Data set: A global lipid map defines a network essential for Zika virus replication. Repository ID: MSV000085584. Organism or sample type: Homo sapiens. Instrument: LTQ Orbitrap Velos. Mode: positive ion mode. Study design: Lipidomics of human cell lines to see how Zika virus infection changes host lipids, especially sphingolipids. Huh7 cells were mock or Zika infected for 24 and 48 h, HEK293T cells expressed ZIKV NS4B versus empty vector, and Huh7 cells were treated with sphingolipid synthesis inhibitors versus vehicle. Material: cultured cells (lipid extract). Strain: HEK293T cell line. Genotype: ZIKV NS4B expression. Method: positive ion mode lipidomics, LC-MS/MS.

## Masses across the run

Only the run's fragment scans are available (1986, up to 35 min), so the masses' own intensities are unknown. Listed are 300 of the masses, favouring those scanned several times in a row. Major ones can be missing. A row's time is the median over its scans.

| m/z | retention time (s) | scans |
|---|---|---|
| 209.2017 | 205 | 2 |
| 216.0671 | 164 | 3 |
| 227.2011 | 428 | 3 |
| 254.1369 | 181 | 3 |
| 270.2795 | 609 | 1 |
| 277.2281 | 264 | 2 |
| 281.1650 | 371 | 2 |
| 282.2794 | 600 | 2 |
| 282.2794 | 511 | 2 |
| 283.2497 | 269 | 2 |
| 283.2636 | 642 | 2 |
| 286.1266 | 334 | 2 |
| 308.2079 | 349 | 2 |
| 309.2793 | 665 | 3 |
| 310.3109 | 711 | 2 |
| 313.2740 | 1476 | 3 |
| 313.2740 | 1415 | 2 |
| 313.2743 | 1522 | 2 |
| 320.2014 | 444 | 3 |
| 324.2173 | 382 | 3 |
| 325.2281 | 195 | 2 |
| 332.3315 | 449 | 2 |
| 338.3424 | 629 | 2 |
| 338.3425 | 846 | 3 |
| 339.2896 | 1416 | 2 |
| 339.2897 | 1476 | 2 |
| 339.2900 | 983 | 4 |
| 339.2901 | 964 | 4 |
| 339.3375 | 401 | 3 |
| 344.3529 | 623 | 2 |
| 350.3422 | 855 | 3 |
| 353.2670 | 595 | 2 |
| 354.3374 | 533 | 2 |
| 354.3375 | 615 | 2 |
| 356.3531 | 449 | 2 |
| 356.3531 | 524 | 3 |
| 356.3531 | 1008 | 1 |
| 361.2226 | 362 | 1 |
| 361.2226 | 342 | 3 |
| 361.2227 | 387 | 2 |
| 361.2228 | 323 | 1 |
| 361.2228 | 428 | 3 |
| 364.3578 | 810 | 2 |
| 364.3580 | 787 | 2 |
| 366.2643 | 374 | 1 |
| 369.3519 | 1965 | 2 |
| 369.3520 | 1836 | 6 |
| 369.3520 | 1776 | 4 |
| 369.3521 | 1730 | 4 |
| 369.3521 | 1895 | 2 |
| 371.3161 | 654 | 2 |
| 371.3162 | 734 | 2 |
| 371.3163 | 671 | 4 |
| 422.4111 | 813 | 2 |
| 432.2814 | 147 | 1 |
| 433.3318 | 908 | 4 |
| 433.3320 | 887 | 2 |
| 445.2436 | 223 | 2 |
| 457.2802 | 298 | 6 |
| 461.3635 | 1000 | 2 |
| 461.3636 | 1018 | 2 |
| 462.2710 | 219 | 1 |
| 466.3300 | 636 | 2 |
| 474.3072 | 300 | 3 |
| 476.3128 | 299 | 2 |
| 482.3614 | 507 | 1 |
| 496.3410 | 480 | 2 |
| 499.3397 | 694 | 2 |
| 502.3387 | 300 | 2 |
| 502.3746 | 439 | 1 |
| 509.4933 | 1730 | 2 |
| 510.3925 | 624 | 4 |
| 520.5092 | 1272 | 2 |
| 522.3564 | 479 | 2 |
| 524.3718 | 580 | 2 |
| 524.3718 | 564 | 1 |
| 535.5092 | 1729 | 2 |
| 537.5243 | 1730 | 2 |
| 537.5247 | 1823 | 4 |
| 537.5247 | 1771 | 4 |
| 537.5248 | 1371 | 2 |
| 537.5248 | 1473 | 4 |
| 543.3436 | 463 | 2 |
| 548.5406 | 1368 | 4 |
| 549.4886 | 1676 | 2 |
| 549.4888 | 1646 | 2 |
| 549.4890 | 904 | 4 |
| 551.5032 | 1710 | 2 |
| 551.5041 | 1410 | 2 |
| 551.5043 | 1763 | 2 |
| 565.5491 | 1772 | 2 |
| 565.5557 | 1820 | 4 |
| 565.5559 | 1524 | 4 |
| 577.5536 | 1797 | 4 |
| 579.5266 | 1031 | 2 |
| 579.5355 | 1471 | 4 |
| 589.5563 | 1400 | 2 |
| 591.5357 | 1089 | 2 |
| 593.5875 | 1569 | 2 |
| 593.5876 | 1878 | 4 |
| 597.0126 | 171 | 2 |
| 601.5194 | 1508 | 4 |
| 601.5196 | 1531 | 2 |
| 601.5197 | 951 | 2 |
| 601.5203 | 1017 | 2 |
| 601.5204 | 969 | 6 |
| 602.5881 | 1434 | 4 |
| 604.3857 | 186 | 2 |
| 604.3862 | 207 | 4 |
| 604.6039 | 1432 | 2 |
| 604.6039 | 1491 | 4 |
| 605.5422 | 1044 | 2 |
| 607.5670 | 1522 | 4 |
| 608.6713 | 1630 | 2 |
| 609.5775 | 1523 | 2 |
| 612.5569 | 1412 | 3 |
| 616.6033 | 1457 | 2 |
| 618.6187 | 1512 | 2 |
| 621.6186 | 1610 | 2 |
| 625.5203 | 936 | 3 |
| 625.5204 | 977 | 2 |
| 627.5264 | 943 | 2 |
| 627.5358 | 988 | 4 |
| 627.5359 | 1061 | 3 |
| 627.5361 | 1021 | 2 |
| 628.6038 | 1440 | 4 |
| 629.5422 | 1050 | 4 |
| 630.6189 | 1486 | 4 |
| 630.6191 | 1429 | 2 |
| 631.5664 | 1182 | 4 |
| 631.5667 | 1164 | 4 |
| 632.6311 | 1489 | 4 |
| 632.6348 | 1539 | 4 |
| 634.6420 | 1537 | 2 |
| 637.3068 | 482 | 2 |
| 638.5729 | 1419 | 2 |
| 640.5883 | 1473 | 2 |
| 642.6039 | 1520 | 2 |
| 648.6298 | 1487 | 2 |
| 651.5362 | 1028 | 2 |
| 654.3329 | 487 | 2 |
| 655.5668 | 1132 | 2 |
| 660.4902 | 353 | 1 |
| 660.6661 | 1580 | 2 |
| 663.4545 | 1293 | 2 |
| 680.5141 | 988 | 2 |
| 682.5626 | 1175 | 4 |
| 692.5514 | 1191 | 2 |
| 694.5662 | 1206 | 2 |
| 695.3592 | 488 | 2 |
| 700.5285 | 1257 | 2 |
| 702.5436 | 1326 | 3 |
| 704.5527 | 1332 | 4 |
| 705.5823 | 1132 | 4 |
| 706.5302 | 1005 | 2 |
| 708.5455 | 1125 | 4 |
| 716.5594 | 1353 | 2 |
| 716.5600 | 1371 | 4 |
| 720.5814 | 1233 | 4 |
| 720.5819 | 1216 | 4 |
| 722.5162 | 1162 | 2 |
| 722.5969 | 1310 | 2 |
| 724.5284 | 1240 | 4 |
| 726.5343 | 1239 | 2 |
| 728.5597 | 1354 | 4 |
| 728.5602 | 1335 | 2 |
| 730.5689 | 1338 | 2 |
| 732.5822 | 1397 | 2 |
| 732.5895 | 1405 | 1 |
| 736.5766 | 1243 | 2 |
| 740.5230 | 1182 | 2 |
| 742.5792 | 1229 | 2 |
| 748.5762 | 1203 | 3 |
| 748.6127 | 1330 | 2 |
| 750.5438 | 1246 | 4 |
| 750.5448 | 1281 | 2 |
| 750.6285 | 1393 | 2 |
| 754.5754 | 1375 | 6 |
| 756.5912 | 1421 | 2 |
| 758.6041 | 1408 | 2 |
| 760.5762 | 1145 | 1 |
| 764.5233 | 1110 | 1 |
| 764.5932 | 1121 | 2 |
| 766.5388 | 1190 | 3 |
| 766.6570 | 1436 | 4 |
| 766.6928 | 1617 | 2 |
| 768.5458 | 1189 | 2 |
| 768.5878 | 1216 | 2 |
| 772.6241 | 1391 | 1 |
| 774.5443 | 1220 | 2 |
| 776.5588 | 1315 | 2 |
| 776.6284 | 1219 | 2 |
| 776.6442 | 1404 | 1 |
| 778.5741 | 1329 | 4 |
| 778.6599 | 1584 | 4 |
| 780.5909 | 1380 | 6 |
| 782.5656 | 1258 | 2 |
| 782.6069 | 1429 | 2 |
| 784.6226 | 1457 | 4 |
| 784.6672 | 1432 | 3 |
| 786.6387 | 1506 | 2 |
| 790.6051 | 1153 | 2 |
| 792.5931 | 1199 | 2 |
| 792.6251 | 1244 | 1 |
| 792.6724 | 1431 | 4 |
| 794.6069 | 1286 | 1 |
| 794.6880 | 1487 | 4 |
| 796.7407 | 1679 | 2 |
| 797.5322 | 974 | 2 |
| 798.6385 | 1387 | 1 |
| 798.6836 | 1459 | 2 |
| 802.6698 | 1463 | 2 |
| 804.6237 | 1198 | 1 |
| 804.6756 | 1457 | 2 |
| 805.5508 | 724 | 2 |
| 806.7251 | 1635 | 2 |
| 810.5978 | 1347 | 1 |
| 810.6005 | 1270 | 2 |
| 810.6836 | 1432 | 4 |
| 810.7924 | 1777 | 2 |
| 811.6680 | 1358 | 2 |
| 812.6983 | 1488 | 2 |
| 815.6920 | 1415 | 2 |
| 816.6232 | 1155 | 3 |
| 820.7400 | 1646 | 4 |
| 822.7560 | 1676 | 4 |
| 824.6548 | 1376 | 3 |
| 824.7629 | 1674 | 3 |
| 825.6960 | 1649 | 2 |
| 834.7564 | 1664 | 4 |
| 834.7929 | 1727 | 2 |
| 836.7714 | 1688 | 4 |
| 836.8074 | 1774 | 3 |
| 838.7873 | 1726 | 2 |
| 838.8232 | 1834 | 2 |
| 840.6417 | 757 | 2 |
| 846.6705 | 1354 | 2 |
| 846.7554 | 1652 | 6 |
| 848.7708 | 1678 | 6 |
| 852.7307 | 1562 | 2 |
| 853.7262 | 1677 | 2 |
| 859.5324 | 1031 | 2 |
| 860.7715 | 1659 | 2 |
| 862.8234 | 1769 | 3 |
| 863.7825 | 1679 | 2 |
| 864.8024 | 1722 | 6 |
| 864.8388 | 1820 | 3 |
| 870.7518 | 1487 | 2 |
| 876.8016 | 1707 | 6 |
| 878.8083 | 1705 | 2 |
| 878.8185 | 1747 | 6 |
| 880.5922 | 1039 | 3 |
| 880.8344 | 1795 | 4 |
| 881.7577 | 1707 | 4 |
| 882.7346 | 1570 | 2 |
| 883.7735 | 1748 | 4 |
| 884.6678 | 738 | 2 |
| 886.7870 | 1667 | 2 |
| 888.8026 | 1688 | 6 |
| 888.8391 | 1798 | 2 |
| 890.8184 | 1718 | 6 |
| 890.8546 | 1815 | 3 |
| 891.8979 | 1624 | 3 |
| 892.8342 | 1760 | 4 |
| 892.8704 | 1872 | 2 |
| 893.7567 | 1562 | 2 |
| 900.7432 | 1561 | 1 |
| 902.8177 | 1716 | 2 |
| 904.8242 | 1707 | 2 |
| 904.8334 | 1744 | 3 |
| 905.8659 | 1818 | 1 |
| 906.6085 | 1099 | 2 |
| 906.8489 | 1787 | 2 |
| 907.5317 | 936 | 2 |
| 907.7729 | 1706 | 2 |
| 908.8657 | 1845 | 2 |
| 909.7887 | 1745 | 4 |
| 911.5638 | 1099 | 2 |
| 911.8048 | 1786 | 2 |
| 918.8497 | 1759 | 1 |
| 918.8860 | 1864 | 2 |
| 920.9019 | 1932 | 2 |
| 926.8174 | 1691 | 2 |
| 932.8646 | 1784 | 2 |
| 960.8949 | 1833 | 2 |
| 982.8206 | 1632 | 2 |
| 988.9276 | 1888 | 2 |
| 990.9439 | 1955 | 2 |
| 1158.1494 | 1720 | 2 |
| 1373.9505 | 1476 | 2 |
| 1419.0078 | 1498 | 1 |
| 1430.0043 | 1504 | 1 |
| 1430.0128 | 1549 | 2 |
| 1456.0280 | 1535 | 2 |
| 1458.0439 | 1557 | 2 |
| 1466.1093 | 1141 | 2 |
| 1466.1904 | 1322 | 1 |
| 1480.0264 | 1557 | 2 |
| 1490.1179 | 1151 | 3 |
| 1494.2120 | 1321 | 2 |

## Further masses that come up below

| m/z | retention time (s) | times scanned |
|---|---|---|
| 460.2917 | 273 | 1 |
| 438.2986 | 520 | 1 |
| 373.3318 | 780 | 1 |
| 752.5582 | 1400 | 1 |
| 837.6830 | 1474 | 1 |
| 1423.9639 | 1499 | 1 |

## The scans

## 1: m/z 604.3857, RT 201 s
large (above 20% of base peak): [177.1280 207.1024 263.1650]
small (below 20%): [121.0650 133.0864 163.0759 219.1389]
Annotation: Likely Cc1cc(CCC(=O)OCCOCCOCCOC(=O)CCc2cc(C)c(O)c(C(C)(C)C)c2)cc(C(C)(C)C)c1O (C34H50O8, [M+NH4]+).
Candidates for C34H50O8 [M+NH4]+, with the chance of each:
Cc1cc(CCC(=O)OCCOCCOCCOC(=O)CCc2cc(C)c(O)c(C(C)(C)C)c2)cc(C(C)(C)C)c1O, p=83%
other, p=17%
Fragment ions:
m/z 263.1650 C16H23O3+ from *CCOC(=O)CCc1cc(C)c(O)c(C(C)(C)C)c1
m/z 219.1389 C14H19O2+ from *C(=O)CCc1cc(C)c(O)c(C(C)(C)C)c1
m/z 207.1024 C12H15O3+
m/z 177.1280 C12H17O+ from *Cc1cc(C)c(O)c(C(C)(C)C)c1
m/z 163.0759 C10H11O2+
m/z 121.0650 C8H9O+

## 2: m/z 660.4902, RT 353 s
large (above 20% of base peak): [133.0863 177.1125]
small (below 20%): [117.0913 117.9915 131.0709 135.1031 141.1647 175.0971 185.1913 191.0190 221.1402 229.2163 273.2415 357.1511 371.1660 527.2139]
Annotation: [M+NH4]+ of C32H66O12; a weak lead is CCCCCCCCCCOCCOCCOCCOCCOCCOCCOCCOCCOCCOCCOCCO or something close to it. Class: Organooxygen compounds.
Fragment ions:
m/z 229.2163 C14H29O2+
m/z 177.1125 C8H17O4+
m/z 133.0863 C6H13O3+
m/z 131.0709 C6H11O3+
m/z 117.0913 C6H13O2+

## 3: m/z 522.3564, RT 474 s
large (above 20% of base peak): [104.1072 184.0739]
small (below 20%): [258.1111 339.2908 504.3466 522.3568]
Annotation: LPC 18:1, C26H52NO7P, [M+H]+; lysophosphatidylcholine by its class-specific fragments.
Fragment ions:
m/z 522.3568 C26H53NO7P+ precursor
m/z 504.3466 C26H51NO6P+ loss of H2O
m/z 184.0739 C5H15NO4P+
m/z 104.1072 C5H14NO+

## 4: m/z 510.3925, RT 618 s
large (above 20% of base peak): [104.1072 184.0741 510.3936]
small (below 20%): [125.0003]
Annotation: Likely the lipid LPC O-18:0 (C26H56NO6P, [M+H]+).
Fragment ions:
m/z 510.3936 C26H57NO6P+ precursor
m/z 184.0741 C5H15NO4P+
m/z 104.1072 C5H14NO+

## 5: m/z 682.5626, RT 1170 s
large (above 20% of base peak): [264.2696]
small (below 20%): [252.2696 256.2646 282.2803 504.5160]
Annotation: Likely the lipid HexCer 34:1;O2 (C40H77NO8, [M+H-H2O]+).
Fragment ions:
m/z 282.2803 C18H36NO+
m/z 264.2696 C18H34N+
m/z 252.2696 C17H34N+

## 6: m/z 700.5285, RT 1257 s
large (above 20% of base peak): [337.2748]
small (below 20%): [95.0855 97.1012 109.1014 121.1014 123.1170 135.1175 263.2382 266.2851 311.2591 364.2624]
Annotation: Lipid PE O-34:3 (C39H74NO7P, [M+H]+), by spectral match.
Fragment ions:
m/z 364.2624 C18H39NO4P+
m/z 337.2748 C21H37O3+
m/z 266.2851 C18H36N+
m/z 263.2382 C18H31O+
m/z 135.1175 C10H15+
m/z 123.1170 C9H15+
m/z 121.1014 C9H13+
m/z 109.1014 C8H13+
m/z 97.1012 C7H13+
m/z 95.0855 C7H11+

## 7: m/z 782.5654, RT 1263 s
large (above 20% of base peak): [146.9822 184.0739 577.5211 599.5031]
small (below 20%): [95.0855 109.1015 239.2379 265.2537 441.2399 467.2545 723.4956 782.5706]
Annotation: [M+Na]+ of PC 34:1, C42H82NO8P.
Fragment ions:
m/z 782.5706 C42H82NNaO8P+ precursor
m/z 723.4956 C39H73NaO8P+ loss of C3H9N
m/z 577.5211 C37H69O4+
m/z 467.2545 C23H41NaO6P+
m/z 146.9822 C2H5NaO4P+

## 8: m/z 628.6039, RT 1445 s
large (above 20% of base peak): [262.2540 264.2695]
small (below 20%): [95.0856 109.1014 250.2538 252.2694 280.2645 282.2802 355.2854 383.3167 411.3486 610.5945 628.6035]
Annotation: Level 3: Cer 42:3;O2 | C42H79NO3 | [M+H-H2O]+. Only the total of carbons and double bonds is known.
Fragment ions:
m/z 628.6035 C42H78NO2+ precursor
m/z 610.5945 C42H76NO+ loss of H2O
m/z 282.2802 C18H36NO+
m/z 280.2645 C18H34NO+
m/z 264.2695 C18H34N+
m/z 262.2540 C18H32N+
m/z 252.2694 C17H34N+
m/z 250.2538 C17H32N+

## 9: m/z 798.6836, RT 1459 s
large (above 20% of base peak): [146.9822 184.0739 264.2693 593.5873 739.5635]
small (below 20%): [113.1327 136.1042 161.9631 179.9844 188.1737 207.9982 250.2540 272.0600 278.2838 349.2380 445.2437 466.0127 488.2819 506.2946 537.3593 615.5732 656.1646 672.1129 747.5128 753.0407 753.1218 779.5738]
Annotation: HexCer 18:1;O2/23:0, C47H91NO8, [M+H]+; hexosylceramide by its class-specific fragments.
Fragment ions:
m/z 593.5873 C39H77O3+
m/z 349.2380 C21H33O4+
m/z 264.2693 C18H34N+
m/z 250.2540 C17H32N+
m/z 113.1327 C8H17+

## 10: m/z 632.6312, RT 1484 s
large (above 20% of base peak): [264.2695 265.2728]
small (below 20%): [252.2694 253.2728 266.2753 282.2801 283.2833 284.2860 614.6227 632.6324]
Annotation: Likely the lipid Cer 42:1;O2 (C42H83NO3, [M+H-H2O]+).
Fragment ions:
m/z 632.6324 C42H82NO2+ precursor
m/z 282.2801 C18H36NO+
m/z 264.2695 C18H34N+
m/z 252.2694 C17H34N+

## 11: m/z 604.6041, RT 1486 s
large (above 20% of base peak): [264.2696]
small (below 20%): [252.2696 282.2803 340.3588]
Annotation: Fragments are those of a ceramide. Mass fits Cer 18:1;O2/22:0, C40H79NO3, as [M+H-H2O]+.
Fragment ions:
m/z 282.2803 C18H36NO+
m/z 264.2696 C18H34N+
m/z 252.2696 C17H34N+

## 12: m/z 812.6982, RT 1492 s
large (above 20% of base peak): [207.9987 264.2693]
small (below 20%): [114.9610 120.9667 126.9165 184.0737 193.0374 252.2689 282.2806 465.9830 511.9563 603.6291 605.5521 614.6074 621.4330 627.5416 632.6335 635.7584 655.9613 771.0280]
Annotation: hexosylceramide; HexCer 18:1;O2/24:0; C48H93NO8; [M+H]+.
Fragment ions:
m/z 632.6335 C42H82NO2+
m/z 605.5521 C39H73O4+
m/z 282.2806 C18H36NO+
m/z 264.2693 C18H34N+
m/z 252.2689 C17H34N+

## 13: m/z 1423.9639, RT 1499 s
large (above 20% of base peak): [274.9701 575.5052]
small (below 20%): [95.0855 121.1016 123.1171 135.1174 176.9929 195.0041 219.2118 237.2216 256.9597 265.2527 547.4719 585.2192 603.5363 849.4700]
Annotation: A weak lead: CL 68:4, C77H142O17P2, [M+Na]+.
Fragment ions:
m/z 274.9701 C3H10NaO9P2+
m/z 265.2527 C18H33O+
m/z 256.9597 C3H8NaO8P2+
m/z 195.0041 C3H9NaO6P+
m/z 176.9929 C3H7NaO5P+
m/z 135.1174 C10H15+
m/z 121.1016 C9H13+
m/z 95.0855 C7H11+

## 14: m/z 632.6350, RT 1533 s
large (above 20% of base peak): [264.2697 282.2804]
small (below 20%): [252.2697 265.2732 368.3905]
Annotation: ceramide; Cer 18:1;O2/24:0; C42H83NO3; [M+H-H2O]+.
Fragment ions:
m/z 282.2804 C18H36NO+
m/z 264.2697 C18H34N+
m/z 252.2697 C17H34N+

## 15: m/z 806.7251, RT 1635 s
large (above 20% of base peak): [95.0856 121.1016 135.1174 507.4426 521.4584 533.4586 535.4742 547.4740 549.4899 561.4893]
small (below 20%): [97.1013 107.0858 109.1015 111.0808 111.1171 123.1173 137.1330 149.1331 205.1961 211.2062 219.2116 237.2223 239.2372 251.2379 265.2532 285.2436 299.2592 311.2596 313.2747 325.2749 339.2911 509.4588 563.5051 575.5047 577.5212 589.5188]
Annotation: Level 3: TG 47:2 | C50H92O6 | [M+NH4]+.
Fragment ions:
m/z 589.5188 C38H69O4+
m/z 577.5212 C37H69O4+
m/z 575.5047 C37H67O4+
m/z 563.5051 C36H67O4+
m/z 561.4893 C36H65O4+
m/z 549.4899 C35H65O4+
m/z 547.4740 C35H63O4+
m/z 535.4742 C34H63O4+
m/z 533.4586 C34H61O4+
m/z 521.4584 C33H61O4+
m/z 509.4588 C32H61O4+
m/z 507.4426 C32H59O4+
m/z 339.2911 C21H39O3+
m/z 325.2749 C20H37O3+
m/z 313.2747 C19H37O3+
m/z 311.2596 C19H35O3+
m/z 299.2592 C18H35O3+
m/z 285.2436 C17H33O3+
m/z 265.2532 C18H33O+
m/z 251.2379 C17H31O+
m/z 239.2372 C16H31O+
m/z 237.2223 C16H29O+
m/z 219.2116 C16H27+
m/z 211.2062 C14H27O+
m/z 205.1961 C15H25+
m/z 149.1331 C11H17+
m/z 137.1330 C10H17+
m/z 135.1174 C10H15+
m/z 123.1173 C9H15+
m/z 121.1016 C9H13+
m/z 111.1171 C8H15+
m/z 111.0808 C7H11O+
m/z 109.1015 C8H13+
m/z 107.0858 C8H11+
m/z 97.1013 C7H13+
m/z 95.0856 C7H11+

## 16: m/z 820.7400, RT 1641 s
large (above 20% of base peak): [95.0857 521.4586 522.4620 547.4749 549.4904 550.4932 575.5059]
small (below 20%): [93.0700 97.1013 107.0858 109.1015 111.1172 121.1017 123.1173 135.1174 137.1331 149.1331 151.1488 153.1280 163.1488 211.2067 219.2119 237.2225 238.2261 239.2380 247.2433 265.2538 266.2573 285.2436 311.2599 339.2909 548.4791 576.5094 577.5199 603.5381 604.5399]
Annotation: [M+NH4]+ of TG 48:2, C51H94O6 (rule-based lipid annotation).
Fragment ions:
m/z 603.5381 C39H71O4+
m/z 575.5059 C37H67O4+
m/z 549.4904 C35H65O4+
m/z 547.4749 C35H63O4+
m/z 521.4586 C33H61O4+
m/z 265.2538 C18H33O+
m/z 247.2433 C18H31+
m/z 237.2225 C16H29O+
m/z 219.2119 C16H27+
m/z 211.2067 C14H27O+
m/z 149.1331 C11H17+
m/z 137.1331 C10H17+
m/z 135.1174 C10H15+
m/z 123.1173 C9H15+
m/z 121.1017 C9H13+
m/z 111.1172 C8H15+
m/z 109.1015 C8H13+
m/z 97.1013 C7H13+
m/z 95.0857 C7H11+

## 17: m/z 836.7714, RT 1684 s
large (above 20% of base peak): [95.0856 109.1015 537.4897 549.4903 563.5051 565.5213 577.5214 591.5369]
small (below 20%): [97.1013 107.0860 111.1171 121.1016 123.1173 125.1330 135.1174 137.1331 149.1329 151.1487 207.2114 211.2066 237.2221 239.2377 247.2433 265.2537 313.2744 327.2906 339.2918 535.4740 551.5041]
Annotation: [M+NH4]+ of TG 49:1, C52H98O6 (rule-based lipid annotation).
Fragment ions:
m/z 591.5369 C38H71O4+
m/z 577.5214 C37H69O4+
m/z 565.5213 C36H69O4+
m/z 563.5051 C36H67O4+
m/z 549.4903 C35H65O4+
m/z 537.4897 C34H65O4+
m/z 265.2537 C18H33O+
m/z 247.2433 C18H31+
m/z 239.2377 C16H31O+
m/z 237.2221 C16H29O+
m/z 151.1487 C11H19+
m/z 149.1329 C11H17+
m/z 137.1331 C10H17+
m/z 135.1174 C10H15+
m/z 123.1173 C9H15+
m/z 121.1016 C9H13+
m/z 111.1171 C8H15+
m/z 109.1015 C8H13+
m/z 97.1013 C7H13+
m/z 95.0856 C7H11+

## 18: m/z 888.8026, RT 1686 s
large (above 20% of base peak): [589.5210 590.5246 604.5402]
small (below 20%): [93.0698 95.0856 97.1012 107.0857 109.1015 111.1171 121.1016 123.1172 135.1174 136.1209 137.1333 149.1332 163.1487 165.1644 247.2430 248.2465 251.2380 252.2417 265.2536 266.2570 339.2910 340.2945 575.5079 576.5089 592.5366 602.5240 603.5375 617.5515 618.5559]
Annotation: Lipid: TG 53:3 (C56H102O6, [M+NH4]+).
Fragment ions:
m/z 603.5375 C39H71O4+
m/z 589.5210 C38H69O4+
m/z 339.2910 C21H39O3+
m/z 265.2536 C18H33O+
m/z 251.2380 C17H31O+
m/z 247.2430 C18H31+
m/z 149.1332 C11H17+
m/z 135.1174 C10H15+
m/z 123.1172 C9H15+
m/z 121.1016 C9H13+
m/z 111.1171 C8H15+
m/z 109.1015 C8H13+
m/z 97.1012 C7H13+
m/z 95.0856 C7H11+

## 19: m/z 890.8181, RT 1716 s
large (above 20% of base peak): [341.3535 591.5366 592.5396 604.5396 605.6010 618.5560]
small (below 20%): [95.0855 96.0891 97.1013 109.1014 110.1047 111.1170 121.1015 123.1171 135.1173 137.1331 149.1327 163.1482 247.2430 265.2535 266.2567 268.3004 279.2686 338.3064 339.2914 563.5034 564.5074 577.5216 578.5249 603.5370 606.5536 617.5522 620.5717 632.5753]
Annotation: triacylglycerol; TG 53:2; C56H104O6; [M+NH4]+.
Fragment ions:
m/z 617.5522 C40H73O4+
m/z 603.5370 C39H71O4+
m/z 591.5366 C38H71O4+
m/z 577.5216 C37H69O4+
m/z 338.3064 C21H40NO2+
m/z 265.2535 C18H33O+
m/z 247.2430 C18H31+
m/z 149.1327 C11H17+
m/z 135.1173 C10H15+
m/z 123.1171 C9H15+
m/z 121.1015 C9H13+
m/z 111.1170 C8H15+
m/z 109.1014 C8H13+
m/z 97.1013 C7H13+
m/z 95.0855 C7H11+

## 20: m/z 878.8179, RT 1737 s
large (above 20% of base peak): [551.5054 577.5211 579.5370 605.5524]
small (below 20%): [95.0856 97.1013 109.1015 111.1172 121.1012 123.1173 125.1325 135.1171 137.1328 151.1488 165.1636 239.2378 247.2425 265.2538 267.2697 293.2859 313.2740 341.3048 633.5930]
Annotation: triacylglycerol; TG 52:1; C55H104O6; [M+NH4]+.
Fragment ions:
m/z 605.5524 C39H73O4+
m/z 579.5370 C37H71O4+
m/z 577.5211 C37H69O4+
m/z 551.5054 C35H67O4+
m/z 293.2859 C20H37O+
m/z 267.2697 C18H35O+
m/z 265.2538 C18H33O+
m/z 239.2378 C16H31O+
m/z 137.1328 C10H17+
m/z 123.1173 C9H15+
m/z 111.1172 C8H15+
m/z 109.1015 C8H13+
m/z 97.1013 C7H13+
m/z 95.0856 C7H11+

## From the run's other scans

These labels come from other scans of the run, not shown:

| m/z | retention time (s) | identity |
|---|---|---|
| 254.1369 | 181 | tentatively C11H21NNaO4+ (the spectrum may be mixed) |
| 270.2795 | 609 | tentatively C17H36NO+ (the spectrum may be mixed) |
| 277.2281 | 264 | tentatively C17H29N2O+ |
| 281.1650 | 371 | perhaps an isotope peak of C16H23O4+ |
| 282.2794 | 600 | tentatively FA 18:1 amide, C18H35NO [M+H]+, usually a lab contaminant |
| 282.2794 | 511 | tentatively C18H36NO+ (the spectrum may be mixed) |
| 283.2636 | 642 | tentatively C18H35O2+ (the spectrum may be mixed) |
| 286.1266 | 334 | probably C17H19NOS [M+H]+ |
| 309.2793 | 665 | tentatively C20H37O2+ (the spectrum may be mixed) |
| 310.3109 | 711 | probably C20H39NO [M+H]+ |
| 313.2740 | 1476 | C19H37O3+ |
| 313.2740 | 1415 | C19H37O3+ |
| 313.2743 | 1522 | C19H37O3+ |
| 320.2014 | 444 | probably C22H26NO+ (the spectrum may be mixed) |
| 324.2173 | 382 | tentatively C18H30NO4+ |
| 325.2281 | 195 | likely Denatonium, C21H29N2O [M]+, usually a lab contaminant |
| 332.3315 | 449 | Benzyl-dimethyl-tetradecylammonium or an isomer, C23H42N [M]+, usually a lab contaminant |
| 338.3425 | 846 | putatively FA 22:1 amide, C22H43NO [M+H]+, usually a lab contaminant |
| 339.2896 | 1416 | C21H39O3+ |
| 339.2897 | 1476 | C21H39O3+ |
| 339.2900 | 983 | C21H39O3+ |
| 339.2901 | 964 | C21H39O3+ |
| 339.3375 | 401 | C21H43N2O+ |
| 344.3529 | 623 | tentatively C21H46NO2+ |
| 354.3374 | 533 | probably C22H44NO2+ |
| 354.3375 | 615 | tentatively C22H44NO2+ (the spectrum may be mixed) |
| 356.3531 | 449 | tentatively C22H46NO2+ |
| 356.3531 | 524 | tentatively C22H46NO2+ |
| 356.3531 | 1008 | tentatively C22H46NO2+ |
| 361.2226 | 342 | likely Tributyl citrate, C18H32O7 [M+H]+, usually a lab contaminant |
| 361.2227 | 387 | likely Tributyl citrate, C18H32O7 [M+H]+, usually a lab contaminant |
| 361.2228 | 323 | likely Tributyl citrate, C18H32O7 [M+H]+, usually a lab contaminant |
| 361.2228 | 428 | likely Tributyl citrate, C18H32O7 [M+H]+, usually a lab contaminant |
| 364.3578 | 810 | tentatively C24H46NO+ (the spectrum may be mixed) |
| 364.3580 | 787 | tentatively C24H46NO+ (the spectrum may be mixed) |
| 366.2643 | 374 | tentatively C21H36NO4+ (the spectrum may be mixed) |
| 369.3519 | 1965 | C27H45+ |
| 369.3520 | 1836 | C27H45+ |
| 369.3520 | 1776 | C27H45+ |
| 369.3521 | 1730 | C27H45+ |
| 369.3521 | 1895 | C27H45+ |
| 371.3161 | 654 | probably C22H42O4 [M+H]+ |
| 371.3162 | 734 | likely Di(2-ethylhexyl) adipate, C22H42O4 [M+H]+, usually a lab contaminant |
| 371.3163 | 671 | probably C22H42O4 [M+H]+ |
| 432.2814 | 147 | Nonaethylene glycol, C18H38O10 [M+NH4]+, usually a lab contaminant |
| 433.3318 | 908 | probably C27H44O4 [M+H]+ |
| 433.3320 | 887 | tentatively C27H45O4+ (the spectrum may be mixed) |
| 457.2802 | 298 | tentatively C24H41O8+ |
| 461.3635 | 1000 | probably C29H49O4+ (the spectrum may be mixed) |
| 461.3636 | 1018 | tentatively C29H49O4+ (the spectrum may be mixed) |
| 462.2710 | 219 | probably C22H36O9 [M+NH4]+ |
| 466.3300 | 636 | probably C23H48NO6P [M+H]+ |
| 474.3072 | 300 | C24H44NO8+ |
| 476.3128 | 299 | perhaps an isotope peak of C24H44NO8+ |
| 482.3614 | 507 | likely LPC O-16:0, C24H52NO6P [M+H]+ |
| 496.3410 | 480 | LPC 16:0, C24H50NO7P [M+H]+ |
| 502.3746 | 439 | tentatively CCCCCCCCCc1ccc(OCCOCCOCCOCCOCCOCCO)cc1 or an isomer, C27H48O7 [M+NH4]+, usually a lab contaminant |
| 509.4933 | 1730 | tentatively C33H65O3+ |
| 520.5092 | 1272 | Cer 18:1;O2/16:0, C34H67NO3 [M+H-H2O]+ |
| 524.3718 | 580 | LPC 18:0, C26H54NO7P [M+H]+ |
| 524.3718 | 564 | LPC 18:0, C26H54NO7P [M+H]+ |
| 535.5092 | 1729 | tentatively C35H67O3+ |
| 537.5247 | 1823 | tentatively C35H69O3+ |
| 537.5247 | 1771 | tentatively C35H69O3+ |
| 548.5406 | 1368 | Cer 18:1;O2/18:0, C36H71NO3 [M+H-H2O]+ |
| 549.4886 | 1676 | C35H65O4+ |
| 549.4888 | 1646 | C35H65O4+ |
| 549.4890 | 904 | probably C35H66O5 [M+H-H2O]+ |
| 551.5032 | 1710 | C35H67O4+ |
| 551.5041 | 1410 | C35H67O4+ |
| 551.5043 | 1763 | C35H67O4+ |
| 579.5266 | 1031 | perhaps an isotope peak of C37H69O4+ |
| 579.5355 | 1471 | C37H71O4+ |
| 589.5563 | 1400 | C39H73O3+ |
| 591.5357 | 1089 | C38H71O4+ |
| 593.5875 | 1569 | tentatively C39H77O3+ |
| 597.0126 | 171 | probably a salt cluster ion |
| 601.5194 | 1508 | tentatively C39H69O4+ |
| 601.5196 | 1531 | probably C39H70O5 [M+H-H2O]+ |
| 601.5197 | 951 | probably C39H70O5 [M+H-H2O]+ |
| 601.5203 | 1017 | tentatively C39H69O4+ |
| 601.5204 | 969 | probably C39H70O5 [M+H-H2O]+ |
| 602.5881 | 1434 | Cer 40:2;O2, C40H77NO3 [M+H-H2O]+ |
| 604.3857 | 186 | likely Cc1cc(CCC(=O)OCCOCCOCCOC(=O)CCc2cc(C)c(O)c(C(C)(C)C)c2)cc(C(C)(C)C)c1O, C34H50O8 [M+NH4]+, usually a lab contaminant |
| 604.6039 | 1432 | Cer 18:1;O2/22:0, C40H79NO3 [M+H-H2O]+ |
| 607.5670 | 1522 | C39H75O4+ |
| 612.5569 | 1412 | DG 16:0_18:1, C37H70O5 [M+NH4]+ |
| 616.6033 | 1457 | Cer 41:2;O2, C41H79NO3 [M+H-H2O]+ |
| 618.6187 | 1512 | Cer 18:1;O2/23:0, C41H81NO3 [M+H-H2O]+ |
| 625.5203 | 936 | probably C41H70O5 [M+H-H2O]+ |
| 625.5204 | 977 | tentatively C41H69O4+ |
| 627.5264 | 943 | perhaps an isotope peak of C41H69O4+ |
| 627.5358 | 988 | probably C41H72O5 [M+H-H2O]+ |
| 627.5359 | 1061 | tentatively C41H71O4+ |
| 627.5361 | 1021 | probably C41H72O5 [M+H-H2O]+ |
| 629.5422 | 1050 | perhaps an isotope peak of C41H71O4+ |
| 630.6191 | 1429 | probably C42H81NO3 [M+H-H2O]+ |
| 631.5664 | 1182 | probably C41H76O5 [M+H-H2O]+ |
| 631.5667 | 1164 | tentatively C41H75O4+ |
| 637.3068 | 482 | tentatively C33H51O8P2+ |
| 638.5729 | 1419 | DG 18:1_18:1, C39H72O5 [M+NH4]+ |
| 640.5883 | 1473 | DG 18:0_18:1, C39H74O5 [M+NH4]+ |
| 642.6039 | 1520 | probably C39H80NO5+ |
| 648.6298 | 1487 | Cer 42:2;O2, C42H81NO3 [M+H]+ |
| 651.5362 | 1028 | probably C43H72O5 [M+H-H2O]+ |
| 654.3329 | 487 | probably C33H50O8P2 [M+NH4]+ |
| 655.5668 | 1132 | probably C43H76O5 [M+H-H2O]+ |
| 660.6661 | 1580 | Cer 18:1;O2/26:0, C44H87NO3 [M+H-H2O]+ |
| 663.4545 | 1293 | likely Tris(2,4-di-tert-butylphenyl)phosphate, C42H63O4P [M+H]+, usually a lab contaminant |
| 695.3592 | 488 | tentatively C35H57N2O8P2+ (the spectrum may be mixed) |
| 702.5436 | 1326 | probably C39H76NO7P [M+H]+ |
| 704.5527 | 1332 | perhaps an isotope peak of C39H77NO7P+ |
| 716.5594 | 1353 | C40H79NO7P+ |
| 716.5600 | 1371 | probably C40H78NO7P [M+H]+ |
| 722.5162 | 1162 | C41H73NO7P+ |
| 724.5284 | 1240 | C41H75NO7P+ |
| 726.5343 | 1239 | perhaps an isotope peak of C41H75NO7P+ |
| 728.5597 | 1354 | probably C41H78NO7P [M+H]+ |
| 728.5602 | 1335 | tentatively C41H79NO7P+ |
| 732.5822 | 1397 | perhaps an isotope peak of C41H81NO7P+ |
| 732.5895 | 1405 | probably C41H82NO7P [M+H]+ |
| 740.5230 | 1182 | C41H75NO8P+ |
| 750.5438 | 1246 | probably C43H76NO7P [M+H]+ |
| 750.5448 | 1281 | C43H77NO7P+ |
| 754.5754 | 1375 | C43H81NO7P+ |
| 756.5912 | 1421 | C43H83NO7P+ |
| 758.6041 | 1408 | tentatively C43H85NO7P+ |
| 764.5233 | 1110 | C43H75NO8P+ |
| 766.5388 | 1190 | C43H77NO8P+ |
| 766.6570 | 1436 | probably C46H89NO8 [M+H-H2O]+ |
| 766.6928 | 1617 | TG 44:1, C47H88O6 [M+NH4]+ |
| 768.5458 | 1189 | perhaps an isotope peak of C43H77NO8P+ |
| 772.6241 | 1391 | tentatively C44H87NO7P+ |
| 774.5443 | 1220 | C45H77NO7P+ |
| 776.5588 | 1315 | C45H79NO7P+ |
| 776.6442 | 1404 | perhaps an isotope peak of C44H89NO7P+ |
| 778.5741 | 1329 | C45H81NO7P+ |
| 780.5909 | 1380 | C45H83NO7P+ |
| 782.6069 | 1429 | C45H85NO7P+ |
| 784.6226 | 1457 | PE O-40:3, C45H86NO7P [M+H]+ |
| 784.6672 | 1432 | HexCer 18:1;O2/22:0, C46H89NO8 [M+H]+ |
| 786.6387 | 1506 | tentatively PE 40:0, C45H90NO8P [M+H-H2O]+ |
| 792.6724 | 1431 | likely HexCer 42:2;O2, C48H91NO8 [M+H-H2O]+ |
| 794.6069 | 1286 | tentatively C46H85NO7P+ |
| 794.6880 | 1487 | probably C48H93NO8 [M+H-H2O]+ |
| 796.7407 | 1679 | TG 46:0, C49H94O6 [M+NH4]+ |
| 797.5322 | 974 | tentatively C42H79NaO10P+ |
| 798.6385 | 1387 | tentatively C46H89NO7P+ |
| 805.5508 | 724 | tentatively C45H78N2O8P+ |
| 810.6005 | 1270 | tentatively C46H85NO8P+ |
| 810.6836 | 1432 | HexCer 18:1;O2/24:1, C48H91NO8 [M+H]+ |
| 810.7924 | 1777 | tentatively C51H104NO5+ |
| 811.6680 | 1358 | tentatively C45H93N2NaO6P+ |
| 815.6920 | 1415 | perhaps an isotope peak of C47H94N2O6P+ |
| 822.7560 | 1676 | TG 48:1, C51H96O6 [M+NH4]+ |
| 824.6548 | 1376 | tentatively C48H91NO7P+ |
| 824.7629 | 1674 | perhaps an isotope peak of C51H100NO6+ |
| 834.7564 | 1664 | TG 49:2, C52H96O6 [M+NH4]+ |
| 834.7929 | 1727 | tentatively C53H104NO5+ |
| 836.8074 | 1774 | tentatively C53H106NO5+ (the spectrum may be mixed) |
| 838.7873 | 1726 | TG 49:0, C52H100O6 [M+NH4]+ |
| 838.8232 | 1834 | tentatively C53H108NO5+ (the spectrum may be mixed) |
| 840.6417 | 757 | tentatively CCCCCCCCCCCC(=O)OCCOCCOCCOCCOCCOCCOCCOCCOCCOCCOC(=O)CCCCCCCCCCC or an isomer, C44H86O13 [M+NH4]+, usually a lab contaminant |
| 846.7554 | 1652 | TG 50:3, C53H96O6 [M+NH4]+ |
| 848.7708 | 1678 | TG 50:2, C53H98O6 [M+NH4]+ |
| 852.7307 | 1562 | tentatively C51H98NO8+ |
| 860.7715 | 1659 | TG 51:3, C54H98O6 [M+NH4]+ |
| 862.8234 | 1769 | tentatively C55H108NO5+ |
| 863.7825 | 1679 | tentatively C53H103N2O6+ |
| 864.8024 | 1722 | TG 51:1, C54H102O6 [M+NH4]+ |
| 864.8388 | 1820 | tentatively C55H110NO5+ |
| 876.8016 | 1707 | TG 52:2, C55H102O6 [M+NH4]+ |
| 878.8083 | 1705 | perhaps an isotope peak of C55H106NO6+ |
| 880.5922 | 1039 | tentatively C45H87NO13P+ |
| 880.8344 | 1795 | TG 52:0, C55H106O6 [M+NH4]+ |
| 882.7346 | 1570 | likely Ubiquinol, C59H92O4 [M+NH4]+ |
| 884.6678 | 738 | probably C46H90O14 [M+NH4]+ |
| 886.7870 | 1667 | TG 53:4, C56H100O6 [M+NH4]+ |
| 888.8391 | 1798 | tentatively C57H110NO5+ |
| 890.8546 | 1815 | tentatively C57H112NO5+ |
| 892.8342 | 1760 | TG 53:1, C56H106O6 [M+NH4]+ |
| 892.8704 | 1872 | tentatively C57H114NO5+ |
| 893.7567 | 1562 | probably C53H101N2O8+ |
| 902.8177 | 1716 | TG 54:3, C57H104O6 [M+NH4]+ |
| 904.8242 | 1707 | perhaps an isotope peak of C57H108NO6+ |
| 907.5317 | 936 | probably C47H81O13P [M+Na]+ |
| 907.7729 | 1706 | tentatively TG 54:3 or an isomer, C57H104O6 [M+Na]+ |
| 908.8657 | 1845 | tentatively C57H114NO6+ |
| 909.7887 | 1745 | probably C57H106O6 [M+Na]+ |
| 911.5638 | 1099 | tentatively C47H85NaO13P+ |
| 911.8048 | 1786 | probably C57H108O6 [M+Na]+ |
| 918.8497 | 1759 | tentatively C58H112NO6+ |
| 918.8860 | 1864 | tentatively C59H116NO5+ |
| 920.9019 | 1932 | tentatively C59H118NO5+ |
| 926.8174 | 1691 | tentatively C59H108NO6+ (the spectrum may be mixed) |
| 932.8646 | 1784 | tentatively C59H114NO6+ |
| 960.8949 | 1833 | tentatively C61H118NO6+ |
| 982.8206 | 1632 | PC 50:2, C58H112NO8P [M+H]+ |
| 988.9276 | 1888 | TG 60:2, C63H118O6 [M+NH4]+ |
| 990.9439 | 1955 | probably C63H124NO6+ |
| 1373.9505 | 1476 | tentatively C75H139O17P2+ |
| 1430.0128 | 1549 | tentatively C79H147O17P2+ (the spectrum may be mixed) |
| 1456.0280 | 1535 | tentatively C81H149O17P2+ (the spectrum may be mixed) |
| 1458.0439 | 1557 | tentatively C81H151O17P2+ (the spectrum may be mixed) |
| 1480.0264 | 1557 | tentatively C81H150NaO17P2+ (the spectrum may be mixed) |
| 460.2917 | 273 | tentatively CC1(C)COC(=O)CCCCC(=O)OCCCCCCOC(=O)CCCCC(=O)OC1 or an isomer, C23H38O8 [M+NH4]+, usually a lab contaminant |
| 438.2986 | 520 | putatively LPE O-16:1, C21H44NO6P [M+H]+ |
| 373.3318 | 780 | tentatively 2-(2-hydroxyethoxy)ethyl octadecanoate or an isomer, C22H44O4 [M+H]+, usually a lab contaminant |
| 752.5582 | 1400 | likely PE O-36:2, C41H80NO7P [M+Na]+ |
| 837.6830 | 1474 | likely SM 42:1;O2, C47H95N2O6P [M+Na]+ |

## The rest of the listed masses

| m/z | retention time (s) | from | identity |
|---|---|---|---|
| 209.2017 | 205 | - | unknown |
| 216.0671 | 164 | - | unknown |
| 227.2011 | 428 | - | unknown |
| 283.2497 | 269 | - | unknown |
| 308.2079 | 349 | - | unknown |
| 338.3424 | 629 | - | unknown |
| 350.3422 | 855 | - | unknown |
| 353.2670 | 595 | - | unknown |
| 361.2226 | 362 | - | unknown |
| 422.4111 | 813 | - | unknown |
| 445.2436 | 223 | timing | probably [M+H]+ of the molecule that gives 462.2710 (C22H36O9) |
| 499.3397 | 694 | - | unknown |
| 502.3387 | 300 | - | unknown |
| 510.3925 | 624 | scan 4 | likely LPC O-18:0, C26H56NO6P [M+H]+ |
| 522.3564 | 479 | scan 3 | LPC 18:1, C26H52NO7P [M+H]+ |
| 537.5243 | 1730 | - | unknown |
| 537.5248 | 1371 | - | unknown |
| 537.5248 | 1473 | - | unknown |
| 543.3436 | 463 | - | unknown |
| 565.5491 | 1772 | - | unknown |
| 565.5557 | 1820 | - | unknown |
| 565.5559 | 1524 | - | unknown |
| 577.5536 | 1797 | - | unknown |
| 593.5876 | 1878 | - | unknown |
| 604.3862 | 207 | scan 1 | likely Cc1cc(CCC(=O)OCCOCCOCCOC(=O)CCc2cc(C)c(O)c(C(C)(C)C)c2)cc(C(C)(C)C)c1O, C34H50O8 [M+NH4]+, usually a lab contaminant |
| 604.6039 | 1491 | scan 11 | Cer 18:1;O2/22:0, C40H79NO3 [M+H-H2O]+ |
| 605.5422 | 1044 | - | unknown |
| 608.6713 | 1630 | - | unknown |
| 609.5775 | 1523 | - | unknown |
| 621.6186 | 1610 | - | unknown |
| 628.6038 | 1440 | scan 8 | Cer 42:3;O2, C42H79NO3 [M+H-H2O]+ |
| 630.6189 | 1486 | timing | probably [M+H-H2O]+ of the molecule that gives 648.6298 (Cer 42:2;O2) |
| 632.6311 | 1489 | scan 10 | likely Cer 42:1;O2, C42H83NO3 [M+H-H2O]+ |
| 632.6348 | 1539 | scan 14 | Cer 18:1;O2/24:0, C42H83NO3 [M+H-H2O]+ |
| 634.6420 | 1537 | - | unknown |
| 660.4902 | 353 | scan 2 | tentatively CCCCCCCCCCOCCOCCOCCOCCOCCOCCOCCOCCOCCOCCOCCO or an isomer, C32H66O12 [M+NH4]+, usually a lab contaminant |
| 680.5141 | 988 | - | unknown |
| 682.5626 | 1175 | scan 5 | likely HexCer 34:1;O2, C40H77NO8 [M+H-H2O]+ |
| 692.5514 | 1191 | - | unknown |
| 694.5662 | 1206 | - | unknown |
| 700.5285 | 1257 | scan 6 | putatively PE O-34:3, C39H74NO7P [M+H]+ |
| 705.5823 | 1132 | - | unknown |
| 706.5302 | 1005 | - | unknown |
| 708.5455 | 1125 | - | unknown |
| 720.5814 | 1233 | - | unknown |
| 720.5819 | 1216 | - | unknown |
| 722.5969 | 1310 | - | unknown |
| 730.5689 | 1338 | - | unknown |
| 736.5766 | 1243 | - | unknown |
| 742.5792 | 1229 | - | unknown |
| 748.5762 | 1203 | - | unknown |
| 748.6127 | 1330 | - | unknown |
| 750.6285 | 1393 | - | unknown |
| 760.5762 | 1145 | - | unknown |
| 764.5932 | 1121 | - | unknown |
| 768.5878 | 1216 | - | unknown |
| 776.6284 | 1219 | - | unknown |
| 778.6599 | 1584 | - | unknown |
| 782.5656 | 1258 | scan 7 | PC 34:1, C42H82NO8P [M+Na]+ |
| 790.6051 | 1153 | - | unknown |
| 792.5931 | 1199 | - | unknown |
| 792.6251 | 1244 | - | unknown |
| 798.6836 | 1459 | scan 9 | HexCer 18:1;O2/23:0, C47H91NO8 [M+H]+ |
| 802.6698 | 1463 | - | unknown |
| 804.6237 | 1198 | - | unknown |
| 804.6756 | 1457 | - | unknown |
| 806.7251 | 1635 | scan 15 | TG 47:2, C50H92O6 [M+NH4]+ |
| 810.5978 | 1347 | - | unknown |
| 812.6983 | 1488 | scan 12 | HexCer 18:1;O2/24:0, C48H93NO8 [M+H]+ |
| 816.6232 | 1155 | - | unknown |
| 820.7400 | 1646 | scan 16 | TG 48:2, C51H94O6 [M+NH4]+ |
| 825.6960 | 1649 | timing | probably [M+Na]+ of the molecule that gives 820.7400 (TG 48:2) |
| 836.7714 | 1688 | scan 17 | TG 49:1, C52H98O6 [M+NH4]+ |
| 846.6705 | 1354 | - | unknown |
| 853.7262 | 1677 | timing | probably [M+Na]+ of the molecule that gives 848.7708 (TG 50:2) |
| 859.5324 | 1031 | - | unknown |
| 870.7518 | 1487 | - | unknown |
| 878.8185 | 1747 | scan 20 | TG 52:1, C55H104O6 [M+NH4]+ |
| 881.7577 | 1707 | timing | probably [M+Na]+ of the molecule that gives 876.8016 (TG 52:2) |
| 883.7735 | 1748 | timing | probably [M+Na]+ of the molecule that gives 878.8185 (TG 52:1) |
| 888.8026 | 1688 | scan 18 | TG 53:3, C56H102O6 [M+NH4]+ |
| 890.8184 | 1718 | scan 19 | TG 53:2, C56H104O6 [M+NH4]+ |
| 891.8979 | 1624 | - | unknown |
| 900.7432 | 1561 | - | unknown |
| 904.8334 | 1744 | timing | probably [M+NH4]+ of the molecule that gives 909.7887 (C57H106O6) |
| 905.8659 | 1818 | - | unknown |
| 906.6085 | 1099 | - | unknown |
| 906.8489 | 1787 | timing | probably [M+NH4]+ of the molecule that gives 911.8048 (C57H108O6) |
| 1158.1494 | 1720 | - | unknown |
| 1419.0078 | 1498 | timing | probably [M+NH4]+ of the molecule that gives 1423.9639 (tentatively CL 68:4) |
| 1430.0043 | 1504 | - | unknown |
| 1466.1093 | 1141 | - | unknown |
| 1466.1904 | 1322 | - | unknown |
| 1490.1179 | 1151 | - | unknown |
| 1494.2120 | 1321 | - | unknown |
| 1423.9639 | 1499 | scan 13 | tentatively CL 68:4, C77H142O17P2 [M+Na]+ |

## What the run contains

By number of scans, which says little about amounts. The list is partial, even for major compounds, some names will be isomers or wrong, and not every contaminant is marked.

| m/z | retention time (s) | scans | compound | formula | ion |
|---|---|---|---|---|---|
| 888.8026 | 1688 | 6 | TG 53:3 | C56H102O6 | [M+NH4]+ |
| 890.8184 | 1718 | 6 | TG 53:2 | C56H104O6 | [M+NH4]+ |
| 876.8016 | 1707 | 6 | TG 52:2 | C55H102O6 | [M+NH4]+ |
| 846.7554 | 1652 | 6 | TG 50:3 | C53H96O6 | [M+NH4]+ |
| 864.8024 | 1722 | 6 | TG 51:1 | C54H102O6 | [M+NH4]+ |
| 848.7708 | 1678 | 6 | TG 50:2 | C53H98O6 | [M+NH4]+ |
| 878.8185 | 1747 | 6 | TG 52:1 | C55H104O6 | [M+NH4]+ |
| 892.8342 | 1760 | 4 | TG 53:1 | C56H106O6 | [M+NH4]+ |
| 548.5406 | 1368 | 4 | Cer 18:1;O2/18:0 | C36H71NO3 | [M+H-H2O]+ |
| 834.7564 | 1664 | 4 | TG 49:2 | C52H96O6 | [M+NH4]+ |
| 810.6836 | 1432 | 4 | HexCer 18:1;O2/24:1 | C48H91NO8 | [M+H]+ |
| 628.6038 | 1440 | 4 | Cer 42:3;O2 | C42H79NO3 | [M+H-H2O]+ |
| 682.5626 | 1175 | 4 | likely HexCer 34:1;O2 | C40H77NO8 | [M+H-H2O]+ |
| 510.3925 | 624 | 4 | likely LPC O-18:0 | C26H56NO6P | [M+H]+ |
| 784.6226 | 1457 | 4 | PE O-40:3 | C45H86NO7P | [M+H]+ |
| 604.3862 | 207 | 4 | likely Cc1cc(CCC(=O)OCCOCCOCCOC(=O)CCc2cc(C)c(O)c(C(C)(C)C)c2)cc(C(C)(C)C)c1O, usually a lab contaminant | C34H50O8 | [M+NH4]+ |
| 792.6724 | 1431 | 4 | likely HexCer 42:2;O2 | C48H91NO8 | [M+H-H2O]+ |
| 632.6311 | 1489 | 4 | likely Cer 42:1;O2 | C42H83NO3 | [M+H-H2O]+ |
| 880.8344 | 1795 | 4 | TG 52:0 | C55H106O6 | [M+NH4]+ |
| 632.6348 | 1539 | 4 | Cer 18:1;O2/24:0 | C42H83NO3 | [M+H-H2O]+ |
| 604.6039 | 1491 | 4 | Cer 18:1;O2/22:0 | C40H79NO3 | [M+H-H2O]+ |
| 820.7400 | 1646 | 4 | TG 48:2 | C51H94O6 | [M+NH4]+ |
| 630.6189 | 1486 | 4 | Cer 42:2;O2 | C42H81NO3 | probably [M+H-H2O]+ |
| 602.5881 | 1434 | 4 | Cer 40:2;O2 | C40H77NO3 | [M+H-H2O]+ |
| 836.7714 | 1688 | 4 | TG 49:1 | C52H98O6 | [M+NH4]+ |
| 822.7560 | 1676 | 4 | TG 48:1 | C51H96O6 | [M+NH4]+ |
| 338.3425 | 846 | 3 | putatively FA 22:1 amide, usually a lab contaminant | C22H43NO | [M+H]+ |
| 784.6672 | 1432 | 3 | HexCer 18:1;O2/22:0 | C46H89NO8 | [M+H]+ |
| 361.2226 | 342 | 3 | likely Tributyl citrate, usually a lab contaminant | C18H32O7 | [M+H]+ |
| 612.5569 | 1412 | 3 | DG 16:0_18:1 | C37H70O5 | [M+NH4]+ |
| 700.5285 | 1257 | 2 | putatively PE O-34:3 | C39H74NO7P | [M+H]+ |
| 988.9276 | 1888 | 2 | TG 60:2 | C63H118O6 | [M+NH4]+ |
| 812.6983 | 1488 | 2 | HexCer 18:1;O2/24:0 | C48H93NO8 | [M+H]+ |
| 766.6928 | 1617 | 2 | TG 44:1 | C47H88O6 | [M+NH4]+ |
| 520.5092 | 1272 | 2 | Cer 18:1;O2/16:0 | C34H67NO3 | [M+H-H2O]+ |
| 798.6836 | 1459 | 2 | HexCer 18:1;O2/23:0 | C47H91NO8 | [M+H]+ |
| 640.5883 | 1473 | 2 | DG 18:0_18:1 | C39H74O5 | [M+NH4]+ |
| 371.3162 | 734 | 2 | likely Di(2-ethylhexyl) adipate, usually a lab contaminant | C22H42O4 | [M+H]+ |
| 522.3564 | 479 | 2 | LPC 18:1 | C26H52NO7P | [M+H]+ |
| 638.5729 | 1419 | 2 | DG 18:1_18:1 | C39H72O5 | [M+NH4]+ |
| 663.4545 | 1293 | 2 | likely Tris(2,4-di-tert-butylphenyl)phosphate, usually a lab contaminant | C42H63O4P | [M+H]+ |
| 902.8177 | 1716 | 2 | TG 54:3 | C57H104O6 | [M+NH4]+ |
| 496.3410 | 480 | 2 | LPC 16:0 | C24H50NO7P | [M+H]+ |
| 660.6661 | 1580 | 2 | Cer 18:1;O2/26:0 | C44H87NO3 | [M+H-H2O]+ |
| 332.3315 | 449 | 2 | Benzyl-dimethyl-tetradecylammonium or an isomer, usually a lab contaminant | C23H42N | [M]+ |
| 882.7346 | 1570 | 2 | likely Ubiquinol | C59H92O4 | [M+NH4]+ |
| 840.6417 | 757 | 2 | tentatively CCCCCCCCCCCC(=O)OCCOCCOCCOCCOCCOCCOCCOCCOCCOCCOC(=O)CCCCCCCCCCC or an isomer, usually a lab contaminant | C44H86O13 | [M+NH4]+ |
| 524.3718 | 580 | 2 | LPC 18:0 | C26H54NO7P | [M+H]+ |
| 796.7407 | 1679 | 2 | TG 46:0 | C49H94O6 | [M+NH4]+ |
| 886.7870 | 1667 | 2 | TG 53:4 | C56H100O6 | [M+NH4]+ |
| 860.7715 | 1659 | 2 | TG 51:3 | C54H98O6 | [M+NH4]+ |
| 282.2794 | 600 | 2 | tentatively FA 18:1 amide, usually a lab contaminant | C18H35NO | [M+H]+ |
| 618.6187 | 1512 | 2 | Cer 18:1;O2/23:0 | C41H81NO3 | [M+H-H2O]+ |
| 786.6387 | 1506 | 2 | tentatively PE 40:0 | C45H90NO8P | [M+H-H2O]+ |
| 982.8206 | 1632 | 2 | PC 50:2 | C58H112NO8P | [M+H]+ |
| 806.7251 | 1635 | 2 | TG 47:2 | C50H92O6 | [M+NH4]+ |
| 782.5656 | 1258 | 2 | PC 34:1 | C42H82NO8P | [M+Na]+ |
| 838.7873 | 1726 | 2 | TG 49:0 | C52H100O6 | [M+NH4]+ |
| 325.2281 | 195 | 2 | likely Denatonium, usually a lab contaminant | C21H29N2O | [M]+ |
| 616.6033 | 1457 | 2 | Cer 41:2;O2 | C41H79NO3 | [M+H-H2O]+ |
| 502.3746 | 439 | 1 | tentatively CCCCCCCCCc1ccc(OCCOCCOCCOCCOCCOCCO)cc1 or an isomer, usually a lab contaminant | C27H48O7 | [M+NH4]+ |
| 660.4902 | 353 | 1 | tentatively CCCCCCCCCCOCCOCCOCCOCCOCCOCCOCCOCCOCCOCCOCCO or an isomer, usually a lab contaminant | C32H66O12 | [M+NH4]+ |
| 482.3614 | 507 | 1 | likely LPC O-16:0 | C24H52NO6P | [M+H]+ |
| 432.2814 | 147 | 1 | Nonaethylene glycol, usually a lab contaminant | C18H38O10 | [M+NH4]+ |
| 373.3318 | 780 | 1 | tentatively 2-(2-hydroxyethoxy)ethyl octadecanoate or an isomer, usually a lab contaminant | C22H44O4 | [M+H]+ |
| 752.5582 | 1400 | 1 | likely PE O-36:2 | C41H80NO7P | [M+Na]+ |
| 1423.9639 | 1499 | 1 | tentatively CL 68:4 | C77H142O17P2 | [M+Na]+ |
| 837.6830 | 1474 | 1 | likely SM 42:1;O2 | C47H95N2O6P | [M+Na]+ |
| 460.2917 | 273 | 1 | tentatively CC1(C)COC(=O)CCCCC(=O)OCCCCCCOC(=O)CCCCC(=O)OC1 or an isomer, usually a lab contaminant | C23H38O8 | [M+NH4]+ |
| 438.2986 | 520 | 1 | putatively LPE O-16:1 | C21H44NO6P | [M+H]+ |